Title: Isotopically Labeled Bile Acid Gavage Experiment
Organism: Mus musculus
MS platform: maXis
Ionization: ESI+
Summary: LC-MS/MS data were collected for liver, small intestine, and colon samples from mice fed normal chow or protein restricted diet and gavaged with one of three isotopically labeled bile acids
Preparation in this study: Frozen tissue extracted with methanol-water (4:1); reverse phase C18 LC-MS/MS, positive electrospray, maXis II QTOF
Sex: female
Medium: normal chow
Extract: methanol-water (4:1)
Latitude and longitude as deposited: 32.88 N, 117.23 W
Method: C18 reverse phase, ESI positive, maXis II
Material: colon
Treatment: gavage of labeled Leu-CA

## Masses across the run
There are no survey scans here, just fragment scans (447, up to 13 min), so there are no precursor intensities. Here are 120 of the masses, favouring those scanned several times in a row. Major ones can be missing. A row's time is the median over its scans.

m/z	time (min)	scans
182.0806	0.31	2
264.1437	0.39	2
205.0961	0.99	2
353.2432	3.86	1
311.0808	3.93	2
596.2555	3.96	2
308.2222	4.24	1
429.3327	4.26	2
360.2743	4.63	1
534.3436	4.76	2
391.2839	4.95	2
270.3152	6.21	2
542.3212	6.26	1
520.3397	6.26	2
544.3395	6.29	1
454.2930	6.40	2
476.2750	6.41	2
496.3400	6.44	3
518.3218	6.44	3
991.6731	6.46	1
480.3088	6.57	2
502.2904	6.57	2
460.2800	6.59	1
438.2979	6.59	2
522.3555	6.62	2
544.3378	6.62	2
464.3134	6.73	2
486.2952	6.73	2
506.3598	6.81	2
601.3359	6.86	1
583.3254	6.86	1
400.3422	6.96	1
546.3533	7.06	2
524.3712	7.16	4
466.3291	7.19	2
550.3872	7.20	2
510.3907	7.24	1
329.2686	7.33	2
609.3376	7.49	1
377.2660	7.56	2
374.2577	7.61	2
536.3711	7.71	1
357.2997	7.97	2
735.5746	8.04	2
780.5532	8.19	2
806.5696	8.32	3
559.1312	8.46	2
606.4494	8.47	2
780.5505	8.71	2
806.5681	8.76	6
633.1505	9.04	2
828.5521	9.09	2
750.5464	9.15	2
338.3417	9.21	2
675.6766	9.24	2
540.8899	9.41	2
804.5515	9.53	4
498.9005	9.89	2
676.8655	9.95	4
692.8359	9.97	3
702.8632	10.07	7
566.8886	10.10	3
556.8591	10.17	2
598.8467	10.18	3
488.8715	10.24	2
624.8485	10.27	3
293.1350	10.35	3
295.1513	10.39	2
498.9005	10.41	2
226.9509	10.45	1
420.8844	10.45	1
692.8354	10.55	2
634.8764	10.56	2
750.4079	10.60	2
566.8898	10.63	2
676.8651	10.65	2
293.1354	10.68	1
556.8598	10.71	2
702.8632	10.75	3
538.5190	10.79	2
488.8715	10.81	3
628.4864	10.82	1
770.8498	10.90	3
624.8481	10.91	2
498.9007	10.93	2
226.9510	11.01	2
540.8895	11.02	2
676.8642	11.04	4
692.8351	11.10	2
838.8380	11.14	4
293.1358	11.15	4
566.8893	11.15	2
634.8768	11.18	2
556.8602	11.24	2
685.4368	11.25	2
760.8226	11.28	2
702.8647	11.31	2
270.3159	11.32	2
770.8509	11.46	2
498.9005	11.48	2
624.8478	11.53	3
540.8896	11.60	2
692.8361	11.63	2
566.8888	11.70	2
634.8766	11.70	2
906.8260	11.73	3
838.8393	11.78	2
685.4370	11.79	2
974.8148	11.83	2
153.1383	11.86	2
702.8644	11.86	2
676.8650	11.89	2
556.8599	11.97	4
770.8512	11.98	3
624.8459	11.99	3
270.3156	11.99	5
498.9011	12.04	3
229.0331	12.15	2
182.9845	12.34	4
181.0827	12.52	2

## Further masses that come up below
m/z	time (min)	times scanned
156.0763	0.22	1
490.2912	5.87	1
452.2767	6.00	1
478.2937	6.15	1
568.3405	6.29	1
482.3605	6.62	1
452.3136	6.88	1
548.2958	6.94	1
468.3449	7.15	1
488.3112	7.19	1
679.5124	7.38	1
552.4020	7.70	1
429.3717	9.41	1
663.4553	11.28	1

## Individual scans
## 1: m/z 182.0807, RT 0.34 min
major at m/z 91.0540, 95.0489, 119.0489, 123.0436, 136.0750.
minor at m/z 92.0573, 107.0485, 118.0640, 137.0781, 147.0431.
Putatively Tyrosine (C9H11NO3, [M+H]+): NC(Cc1ccc(O)cc1)C(=O)O. Class: Organic acids and derivatives / Carboxylic acids and derivatives.
Annotated peaks: 91.0540 = C7H7+ benzyl/tropylium | 95.0489 = C6H7O+ from *c1ccc(O)cc1 | 107.0485 = C7H7O+ hydroxybenzyl | 118.0640 = C8H8N+ | 119.0489 = C8H7O+ | 123.0436 = C7H7O2+ | 136.0750 = C8H10NO+ tyrosine immonium | 147.0431 = C9H7O2+

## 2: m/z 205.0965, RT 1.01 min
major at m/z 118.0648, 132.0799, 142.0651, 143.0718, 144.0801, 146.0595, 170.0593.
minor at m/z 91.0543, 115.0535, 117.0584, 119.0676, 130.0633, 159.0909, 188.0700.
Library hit: Tryptophan; C11H12N2O2; [M+H]+; NC(Cc1c[nH]c2ccccc12)C(=O)O. (Organoheterocyclic compounds > Indoles and derivatives).
Annotated peaks: 91.0543 = C7H7+ | 115.0535 = C9H7+ | 118.0648 = C8H8N+ from *c1c[nH]c2ccccc12 | 132.0799 = C9H10N+ from *Cc1c[nH]c2ccccc12 | 142.0651 = C10H8N+ | 143.0718 = C10H9N+• | 144.0801 = C10H10N+ | 146.0595 = C9H8NO+ | 159.0909 = C10H11N2+ tryptophan immonium | 170.0593 = C11H8NO+ | 188.0700 = C11H10NO2+

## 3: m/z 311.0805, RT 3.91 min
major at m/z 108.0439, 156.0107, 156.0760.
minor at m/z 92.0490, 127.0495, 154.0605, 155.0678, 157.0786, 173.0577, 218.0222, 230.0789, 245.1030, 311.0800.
Likely Sulfadimethoxine, COc1cc(NS(=O)(=O)c2ccc(N)cc2)nc(OC)n1 (C12H14N4O4S, [M+H]+). (p = 0.79). Class: Benzene and substituted derivatives.
Ranked candidates for C12H14N4O4S [M+H]+: 0.79 Sulfadimethoxine, COc1cc(NS(=O)(=O)c2ccc(N)cc2)nc(OC)n1 | 0.09 sulphamoprine, COc1cc(OC)nc(NS(=O)(=O)c2ccc(N)cc2)n1 | 0.05 Sulfadoxine, COc1ncnc(NS(=O)(=O)c2ccc(N)cc2)c1OC | 0.07 not listed
Annotated peaks: 92.0490 = C6H6N+ from *c1ccc(N)cc1 | 108.0439 = C6H6NO+ | 127.0495 = C5H7N2O2+ | 154.0605 = C6H8N3O2+ from *Nc1cc(OC)nc(OC)n1 | 156.0107 = C6H6NO2S+ from *S(=O)(=O)c1ccc(N)cc1 | 156.0760 = C6H10N3O2+ from *Nc1cc(OC)nc(OC)n1 | 218.0222 = C6H8N3O4S+ from *S(=O)(=O)Nc1cc(OC)nc(OC)n1 | 245.1030 = C12H13N4O2+ | 311.0800 = C12H15N4O4S+ (precursor)

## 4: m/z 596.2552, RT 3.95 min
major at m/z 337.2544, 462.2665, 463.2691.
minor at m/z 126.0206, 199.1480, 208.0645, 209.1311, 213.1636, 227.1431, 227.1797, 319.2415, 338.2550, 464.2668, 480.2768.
Tentatively 3-Sulfocholyltaurine, CC(CCC(=O)NCCS(=O)(=O)O)C1CCC2C3C(O)CC4CC(OS(=O)(=O)O)CCC4(C)C3CC(O)C12C or a related isomer (C26H45NO10S2, [M+H]+). (p = 0.52). Class: Steroids and steroid derivatives.
Ranked candidates for C26H45NO10S2 [M+H]+: 0.40 3-Sulfocholyltaurine, CC(CCC(=O)NCCS(=O)(=O)O)C1CCC2C3C(O)CC4CC(OS(=O)(=O)O)CCC4(C)C3CC(O)C12C | 0.13 CC(CCC(=O)NCCS(=O)(=O)O)C1CCC2C3C(OS(=O)(=O)O)CC4CC(O)CCC4(C)C3CC(O)C12C | 0.06 CC(CCC(=O)NCCS(=O)(=O)O)C1CCC2C3C(OS(=O)(=O)O)C(O)C4CC(O)CCC4(C)C3CCC12C | 0.41 not listed
Annotated peaks: 126.0206 = C2H8NO3S+ | 199.1480 = C15H19+ | 209.1311 = C16H17+ | 213.1636 = C16H21+ | 227.1431 = C16H19O+ | 319.2415 = C24H31+ | 337.2544 = C21H37OS+ | 462.2665 = C22H40NO9+ | 464.2668 = C22H42NO7S+

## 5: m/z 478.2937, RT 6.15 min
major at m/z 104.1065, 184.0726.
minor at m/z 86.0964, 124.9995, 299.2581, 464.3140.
Fragments are those of a lysophosphatidylcholine. Mass fits LPC 15:2, C23H44NO7P, as [M+H]+.
Annotated peaks: 86.0964 = C5H12N+ | 104.1065 = C5H14NO+ | 124.9995 = C2H6O4P+ | 184.0726 = C5H15NO4P+ | 299.2581 = C18H35O3+

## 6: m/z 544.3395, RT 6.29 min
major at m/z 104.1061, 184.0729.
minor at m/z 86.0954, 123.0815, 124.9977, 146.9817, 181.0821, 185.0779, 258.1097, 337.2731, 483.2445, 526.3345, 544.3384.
A weak lead: LPC 20:4, C28H50NO7P, [M+H]+. A better scan would help confirm this. (p = 0.70).
Annotated peaks: 86.0954 = C5H12N+ | 104.1061 = C5H14NO+ | 184.0729 = C5H15NO4P+ | 258.1097 = C8H21NO6P+ | 337.2731 = C21H37O3+ | 544.3384 = C28H51NO7P+ (precursor)

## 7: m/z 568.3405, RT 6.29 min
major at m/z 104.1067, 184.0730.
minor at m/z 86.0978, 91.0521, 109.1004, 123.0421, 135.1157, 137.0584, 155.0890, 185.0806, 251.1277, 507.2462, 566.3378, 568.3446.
Lipid: LPC 22:6 (C30H50NO7P, [M+H]+).
Annotated peaks: 104.1067 = C5H14NO+ | 109.1004 = C8H13+ | 135.1157 = C10H15+ | 137.0584 = C8H9O2+ | 184.0730 = C5H15NO4P+ | 185.0806 = C9H13O4+ | 251.1277 = C14H19O4+

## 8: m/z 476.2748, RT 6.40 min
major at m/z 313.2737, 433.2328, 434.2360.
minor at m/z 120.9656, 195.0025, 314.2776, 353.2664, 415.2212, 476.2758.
Lipid LPE 16:0 (C21H44NO7P, [M+Na]+), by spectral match. Class: lysophosphatidylethanolamine.
Annotated peaks: 195.0025 = C3H9NaO6P+ | 313.2737 = C19H37O3+ | 415.2212 = C19H37NaO6P+ | 476.2758 = C21H44NNaO7P+ (precursor)

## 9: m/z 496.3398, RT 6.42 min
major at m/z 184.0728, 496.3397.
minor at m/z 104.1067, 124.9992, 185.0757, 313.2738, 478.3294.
Level 3: LPC 16:0 | C24H50NO7P | [M+H]+.
Annotated peaks: 104.1067 = C5H14NO+ | 124.9992 = C2H6O4P+ | 184.0728 = C5H15NO4P+ | 496.3397 = C24H51NO7P+ (precursor)

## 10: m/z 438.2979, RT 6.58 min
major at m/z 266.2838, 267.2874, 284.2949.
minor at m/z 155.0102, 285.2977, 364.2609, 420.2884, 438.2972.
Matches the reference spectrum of LPE O-16:1: C21H44NO6P, ion [M+H]+. Double-bond position and branching are not determined. Belongs to ether lysophosphatidylethanolamine.
Annotated peaks: 155.0102 = C3H8O5P+ | 266.2838 = C18H36N+ | 364.2609 = C18H39NO4P+ | 438.2972 = C21H45NO6P+ (precursor)

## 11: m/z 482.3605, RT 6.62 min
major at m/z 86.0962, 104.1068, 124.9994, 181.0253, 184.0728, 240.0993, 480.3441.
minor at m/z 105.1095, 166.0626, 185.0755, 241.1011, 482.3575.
Probably LPC O-16:0, C24H52NO6P, as [M+H]+. (p = 0.74).
Annotated peaks: 86.0962 = C5H12N+ | 104.1068 = C5H14NO+ | 124.9994 = C2H6O4P+ | 166.0626 = C5H13NO3P+ | 181.0253 = C5H10O5P+ | 184.0728 = C5H15NO4P+ | 240.0993 = C8H19NO5P+ | 482.3575 = C24H53NO6P+ (precursor)

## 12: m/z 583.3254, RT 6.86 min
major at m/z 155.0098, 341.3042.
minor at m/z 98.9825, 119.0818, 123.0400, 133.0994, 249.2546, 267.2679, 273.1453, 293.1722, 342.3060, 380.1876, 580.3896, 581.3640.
Probably LPI 18:0, C27H53O12P, as [M+H-H2O]+. A better scan would help confirm this. (p = 0.72).
Annotated peaks: 155.0098 = C3H8O5P+ | 267.2679 = C18H35O+ | 273.1453 = C10H26O6P+ | 341.3042 = C21H41O3+

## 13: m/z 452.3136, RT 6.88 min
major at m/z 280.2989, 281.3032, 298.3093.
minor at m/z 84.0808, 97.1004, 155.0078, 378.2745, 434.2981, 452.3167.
A weak lead: LPE O-17:1, C22H46NO6P, [M+H]+. (p = 0.63).
Annotated peaks: 84.0808 = C5H10N+ | 97.1004 = C7H13+ | 280.2989 = C19H38N+ | 298.3093 = C19H40NO+ | 378.2745 = C19H41NO4P+ | 452.3167 = C22H47NO6P+ (precursor)

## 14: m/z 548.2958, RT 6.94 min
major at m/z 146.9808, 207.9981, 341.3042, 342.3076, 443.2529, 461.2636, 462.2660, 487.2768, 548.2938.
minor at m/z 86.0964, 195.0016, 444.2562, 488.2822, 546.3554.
A weak lead: LPS 18:0, C24H48NO9P, [M+Na]+. (p = 0.65).
Annotated peaks: 86.0964 = C5H12N+ | 146.9808 = C2H5NaO4P+ | 195.0016 = C3H9NaO6P+ | 207.9981 = C3H8NNaO6P+ | 341.3042 = C21H41O3+ | 487.2768 = C23H45NaO7P+ | 548.2938 = C24H48NNaO9P+ (precursor)

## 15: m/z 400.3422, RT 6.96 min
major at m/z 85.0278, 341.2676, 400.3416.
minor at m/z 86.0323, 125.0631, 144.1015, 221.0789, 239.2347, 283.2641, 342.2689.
CAR 16:0, C23H45NO4, [M+H]+; acylcarnitine by its class-specific fragments.
Annotated peaks: 85.0278 = C4H5O2+ | 144.1015 = C7H14NO2+ | 341.2676 = C20H37O4+ | 400.3416 = C23H46NO4+ (precursor)

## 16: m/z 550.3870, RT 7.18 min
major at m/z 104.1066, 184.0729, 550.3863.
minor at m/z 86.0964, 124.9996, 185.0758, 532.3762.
Lipid: LPC 20:1 (C28H56NO7P, [M+H]+).
Annotated peaks: 86.0964 = C5H12N+ | 104.1066 = C5H14NO+ | 124.9996 = C2H6O4P+ | 184.0729 = C5H15NO4P+ | 532.3762 = C28H55NO6P+ | 550.3863 = C28H57NO7P+ (precursor)

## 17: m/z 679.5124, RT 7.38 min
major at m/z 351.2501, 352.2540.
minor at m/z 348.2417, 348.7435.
Lipid MG 16:1 (C19H36O4, [2M+Na]+); chains and positions are not fixed. This ion alone may not settle the call. (p = 0.91).
Annotated peaks: 351.2501 = C19H36NaO4+

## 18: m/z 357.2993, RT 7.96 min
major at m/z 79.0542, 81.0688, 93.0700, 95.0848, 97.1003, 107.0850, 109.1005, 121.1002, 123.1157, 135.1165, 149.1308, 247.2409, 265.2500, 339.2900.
Lipid MG 18:1 (C21H40O4, [M+H]+), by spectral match. Belongs to monoacylglycerol.
Annotated peaks: 79.0542 = C6H7+ | 81.0688 = C6H9+ | 93.0700 = C7H9+ | 95.0848 = C7H11+ | 97.1003 = C7H13+ | 107.0850 = C8H11+ | 109.1005 = C8H13+ | 121.1002 = C9H13+ | 123.1157 = C9H15+ | 135.1165 = C10H15+ | 247.2409 = C18H31+

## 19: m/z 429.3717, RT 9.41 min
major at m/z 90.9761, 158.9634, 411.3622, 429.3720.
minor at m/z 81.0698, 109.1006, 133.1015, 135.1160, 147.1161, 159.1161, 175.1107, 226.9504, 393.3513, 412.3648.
Tentatively CCC(CCC(C)C1CCC2C3C(=O)C=C4CC(O)CCC4(C)C3CCC12C)C(C)C or a related isomer (C29H48O2, [M+H]+). (p = 0.50). Class: Steroids and steroid derivatives.
Ranked candidates for C29H48O2 [M+H]+: 0.38 CCC(CCC(C)C1CCC2C3C(=O)C=C4CC(O)CCC4(C)C3CCC12C)C(C)C | 0.09 6alpha-hydroxystigmast-4-en-3-one, CCC(CCC(C)C1CCC2C3CC(O)C4=CC(=O)CCC4(C)C3CCC12C)C(C)C | 0.08 CCC(CCC(C)C1CCC2C3C(C=O)=C4CC(O)CCC4(C)C3CCC12C)C(C)C | 0.04 CC(=O)C1C=C2CC(O)CCC2(C)C2CCC3(C)C(C(C)CCCC(C)C)CCC3C12 | 0.41 not listed
Annotated peaks: 81.0698 = C6H9+ | 109.1006 = C8H13+ | 133.1015 = C10H13+ | 135.1160 = C10H15+ | 147.1161 = C11H15+ | 159.1161 = C12H15+ | 175.1107 = C12H15O+ | 393.3513 = C29H45+ | 411.3622 = C29H47O+ | 429.3720 = C29H49O2+ (precursor)

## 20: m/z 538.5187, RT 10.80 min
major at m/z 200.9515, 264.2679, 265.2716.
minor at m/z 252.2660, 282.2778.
Level 3: Cer 18:1;O2/16:0 | C34H67NO3 | [M+H]+.
Annotated peaks: 264.2679 = C18H34N+ | 282.2778 = C18H36NO+

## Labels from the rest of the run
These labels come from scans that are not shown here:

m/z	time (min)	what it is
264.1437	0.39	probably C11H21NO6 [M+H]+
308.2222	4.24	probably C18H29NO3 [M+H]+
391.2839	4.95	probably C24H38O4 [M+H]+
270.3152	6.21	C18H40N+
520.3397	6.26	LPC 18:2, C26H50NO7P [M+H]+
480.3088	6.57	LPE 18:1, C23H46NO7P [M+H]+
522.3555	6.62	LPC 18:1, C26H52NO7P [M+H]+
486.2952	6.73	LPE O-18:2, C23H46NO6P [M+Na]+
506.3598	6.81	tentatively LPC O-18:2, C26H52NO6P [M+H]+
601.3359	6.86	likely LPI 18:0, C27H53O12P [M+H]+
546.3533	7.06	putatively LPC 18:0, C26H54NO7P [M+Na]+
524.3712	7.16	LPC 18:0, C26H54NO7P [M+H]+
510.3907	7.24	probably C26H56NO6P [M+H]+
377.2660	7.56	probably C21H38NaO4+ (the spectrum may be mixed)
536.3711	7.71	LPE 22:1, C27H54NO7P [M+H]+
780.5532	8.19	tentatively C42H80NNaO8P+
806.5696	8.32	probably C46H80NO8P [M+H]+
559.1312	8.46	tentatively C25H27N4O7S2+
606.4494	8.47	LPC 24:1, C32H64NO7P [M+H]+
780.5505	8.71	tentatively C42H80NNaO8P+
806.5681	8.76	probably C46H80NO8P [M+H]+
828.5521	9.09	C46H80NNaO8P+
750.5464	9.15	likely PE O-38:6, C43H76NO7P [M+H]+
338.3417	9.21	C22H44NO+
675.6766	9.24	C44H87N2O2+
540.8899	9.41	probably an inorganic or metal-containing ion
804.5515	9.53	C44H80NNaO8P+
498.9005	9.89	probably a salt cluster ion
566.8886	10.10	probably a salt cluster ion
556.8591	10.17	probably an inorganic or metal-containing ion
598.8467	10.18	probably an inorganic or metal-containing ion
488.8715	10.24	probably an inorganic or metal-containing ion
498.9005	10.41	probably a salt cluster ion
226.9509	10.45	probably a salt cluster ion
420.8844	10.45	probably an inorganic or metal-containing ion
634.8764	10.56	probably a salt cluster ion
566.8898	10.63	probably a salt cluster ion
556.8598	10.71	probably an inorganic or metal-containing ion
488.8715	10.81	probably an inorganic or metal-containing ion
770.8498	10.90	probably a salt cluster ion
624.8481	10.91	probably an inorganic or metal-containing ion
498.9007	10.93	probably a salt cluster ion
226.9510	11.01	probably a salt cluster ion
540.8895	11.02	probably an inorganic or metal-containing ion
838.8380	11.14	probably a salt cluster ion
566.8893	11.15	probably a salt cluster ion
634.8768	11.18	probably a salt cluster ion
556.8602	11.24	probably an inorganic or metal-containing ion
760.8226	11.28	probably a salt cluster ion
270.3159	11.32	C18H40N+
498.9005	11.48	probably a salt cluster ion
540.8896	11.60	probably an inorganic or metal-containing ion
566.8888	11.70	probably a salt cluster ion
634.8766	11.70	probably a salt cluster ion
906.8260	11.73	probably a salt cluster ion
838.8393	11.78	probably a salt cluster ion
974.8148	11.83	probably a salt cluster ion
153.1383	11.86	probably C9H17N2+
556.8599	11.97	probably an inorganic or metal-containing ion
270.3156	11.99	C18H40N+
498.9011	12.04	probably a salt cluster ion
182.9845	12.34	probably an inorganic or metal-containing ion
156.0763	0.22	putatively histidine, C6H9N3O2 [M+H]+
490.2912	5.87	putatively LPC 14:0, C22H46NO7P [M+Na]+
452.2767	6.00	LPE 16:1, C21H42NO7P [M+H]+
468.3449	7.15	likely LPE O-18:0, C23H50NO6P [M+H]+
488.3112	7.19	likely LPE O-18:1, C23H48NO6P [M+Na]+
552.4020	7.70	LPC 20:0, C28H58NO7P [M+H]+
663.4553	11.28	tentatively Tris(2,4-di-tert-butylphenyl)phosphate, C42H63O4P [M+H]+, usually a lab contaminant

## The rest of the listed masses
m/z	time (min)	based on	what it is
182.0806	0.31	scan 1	putatively Tyrosine, C9H11NO3 [M+H]+
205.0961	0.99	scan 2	putatively Tryptophan, C11H12N2O2 [M+H]+
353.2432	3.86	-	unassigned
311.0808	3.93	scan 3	likely Sulfadimethoxine, C12H14N4O4S [M+H]+, often an added standard
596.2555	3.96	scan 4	tentatively 3-Sulfocholyltaurine or an isomer, C26H45NO10S2 [M+H]+
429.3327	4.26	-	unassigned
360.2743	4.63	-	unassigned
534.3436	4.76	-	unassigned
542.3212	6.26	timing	probably [M+Na]+ of the molecule that gives 520.3397 (LPC 18:2)
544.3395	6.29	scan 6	tentatively LPC 20:4, C28H50NO7P [M+H]+
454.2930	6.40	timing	probably [M+H]+ of the molecule that gives 476.2750 (putatively LPE 16:0)
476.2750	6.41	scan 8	putatively LPE 16:0, C21H44NO7P [M+Na]+
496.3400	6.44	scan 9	LPC 16:0, C24H50NO7P [M+H]+
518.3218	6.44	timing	probably [M+Na]+ of the molecule that gives 496.3400 (LPC 16:0)
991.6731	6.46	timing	probably [2M+H]+ of the molecule that gives 496.3400 (LPC 16:0)
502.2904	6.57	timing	probably [M+Na]+ of the molecule that gives 480.3088 (LPE 18:1)
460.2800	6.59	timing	probably [M+Na]+ of the molecule that gives 438.2979 (putatively LPE O-16:1)
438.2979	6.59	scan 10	putatively LPE O-16:1, C21H44NO6P [M+H]+
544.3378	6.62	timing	probably [M+Na]+ of the molecule that gives 522.3555 (LPC 18:1)
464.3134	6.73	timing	probably [M+H]+ of the molecule that gives 486.2952 (LPE O-18:2)
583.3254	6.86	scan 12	likely LPI 18:0, C27H53O12P [M+H-H2O]+
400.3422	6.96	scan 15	CAR 16:0, C23H45NO4 [M+H]+
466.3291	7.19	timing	probably [M+H]+ of the molecule that gives 488.3112 (likely LPE O-18:1)
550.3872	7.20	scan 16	LPC 20:1, C28H56NO7P [M+H]+
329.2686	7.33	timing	probably [M+H]+ of the molecule that gives 679.5124 (likely MG 16:1)
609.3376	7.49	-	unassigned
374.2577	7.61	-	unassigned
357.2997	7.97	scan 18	putatively MG 18:1, C21H40O4 [M+H]+
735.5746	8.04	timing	probably [2M+Na]+ of the molecule that gives 357.2997 (putatively MG 18:1)
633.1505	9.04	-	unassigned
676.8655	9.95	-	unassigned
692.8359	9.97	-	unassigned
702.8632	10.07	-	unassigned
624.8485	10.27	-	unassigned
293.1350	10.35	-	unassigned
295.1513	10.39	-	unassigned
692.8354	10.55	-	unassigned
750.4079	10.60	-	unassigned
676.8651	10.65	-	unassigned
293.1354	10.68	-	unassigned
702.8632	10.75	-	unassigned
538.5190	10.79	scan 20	Cer 18:1;O2/16:0, C34H67NO3 [M+H]+
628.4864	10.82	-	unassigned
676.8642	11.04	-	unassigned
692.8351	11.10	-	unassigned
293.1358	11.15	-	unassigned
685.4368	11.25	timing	probably [M+Na]+ of the molecule that gives 663.4553 (tentatively Tris(2,4-di-tert-butylphenyl)phosphate), usually a lab contaminant
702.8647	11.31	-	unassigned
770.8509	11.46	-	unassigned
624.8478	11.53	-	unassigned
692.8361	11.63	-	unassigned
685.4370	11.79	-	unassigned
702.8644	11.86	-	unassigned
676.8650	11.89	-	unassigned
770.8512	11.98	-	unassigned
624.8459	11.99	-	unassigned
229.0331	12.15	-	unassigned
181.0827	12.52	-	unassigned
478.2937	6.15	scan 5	LPC 15:2, C23H44NO7P [M+H]+
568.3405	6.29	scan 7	LPC 22:6, C30H50NO7P [M+H]+
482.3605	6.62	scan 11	likely LPC O-16:0, C24H52NO6P [M+H]+
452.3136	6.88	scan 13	tentatively LPE O-17:1, C22H46NO6P [M+H]+
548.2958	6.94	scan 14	tentatively LPS 18:0, C24H48NO9P [M+Na]+
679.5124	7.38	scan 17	likely MG 16:1, C19H36O4 [2M+Na]+
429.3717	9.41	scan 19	tentatively CCC(CCC(C)C1CCC2C3C(=O)C=C4CC(O)CCC4(C)C3CCC12C)C(C)C or an isomer, C29H48O2 [M+H]+

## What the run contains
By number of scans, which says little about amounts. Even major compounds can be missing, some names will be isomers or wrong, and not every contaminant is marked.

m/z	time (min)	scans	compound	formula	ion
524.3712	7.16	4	LPC 18:0	C26H54NO7P	[M+H]+
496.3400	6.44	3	LPC 16:0	C24H50NO7P	[M+H]+
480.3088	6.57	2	LPE 18:1	C23H46NO7P	[M+H]+
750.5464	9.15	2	likely PE O-38:6	C43H76NO7P	[M+H]+
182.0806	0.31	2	putatively Tyrosine	C9H11NO3	[M+H]+
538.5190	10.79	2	Cer 18:1;O2/16:0	C34H67NO3	[M+H]+
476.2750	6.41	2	putatively LPE 16:0	C21H44NO7P	[M+Na]+
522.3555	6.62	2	LPC 18:1	C26H52NO7P	[M+H]+
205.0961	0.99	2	putatively Tryptophan	C11H12N2O2	[M+H]+
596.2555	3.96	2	tentatively 3-Sulfocholyltaurine or an isomer	C26H45NO10S2	[M+H]+
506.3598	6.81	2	tentatively LPC O-18:2	C26H52NO6P	[M+H]+
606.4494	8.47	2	LPC 24:1	C32H64NO7P	[M+H]+
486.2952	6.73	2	LPE O-18:2	C23H46NO6P	[M+Na]+
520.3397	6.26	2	LPC 18:2	C26H50NO7P	[M+H]+
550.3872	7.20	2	LPC 20:1	C28H56NO7P	[M+H]+
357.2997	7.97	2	putatively MG 18:1	C21H40O4	[M+H]+
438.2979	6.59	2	putatively LPE O-16:1	C21H44NO6P	[M+H]+
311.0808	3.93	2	likely Sulfadimethoxine, often an added standard	C12H14N4O4S	[M+H]+
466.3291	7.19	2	likely LPE O-18:1	C23H48NO6P	probably [M+H]+
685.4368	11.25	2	tentatively Tris(2,4-di-tert-butylphenyl)phosphate, usually a lab contaminant	C42H63O4P	probably [M+Na]+
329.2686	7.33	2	likely MG 16:1	C19H36O4	probably [M+H]+
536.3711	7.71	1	LPE 22:1	C27H54NO7P	[M+H]+
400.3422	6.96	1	CAR 16:0	C23H45NO4	[M+H]+
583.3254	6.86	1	likely LPI 18:0	C27H53O12P	[M+H-H2O]+
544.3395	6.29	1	tentatively LPC 20:4	C28H50NO7P	[M+H]+
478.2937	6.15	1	LPC 15:2	C23H44NO7P	[M+H]+
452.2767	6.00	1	LPE 16:1	C21H42NO7P	[M+H]+
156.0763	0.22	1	putatively histidine	C6H9N3O2	[M+H]+
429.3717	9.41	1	tentatively CCC(CCC(C)C1CCC2C3C(=O)C=C4CC(O)CCC4(C)C3CCC12C)C(C)C or an isomer	C29H48O2	[M+H]+
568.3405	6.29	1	LPC 22:6	C30H50NO7P	[M+H]+
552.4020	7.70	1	LPC 20:0	C28H58NO7P	[M+H]+
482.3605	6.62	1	likely LPC O-16:0	C24H52NO6P	[M+H]+
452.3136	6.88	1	tentatively LPE O-17:1	C22H46NO6P	[M+H]+
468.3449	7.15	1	likely LPE O-18:0	C23H50NO6P	[M+H]+
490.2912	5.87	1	putatively LPC 14:0	C22H46NO7P	[M+Na]+
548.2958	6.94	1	tentatively LPS 18:0	C24H48NO9P	[M+Na]+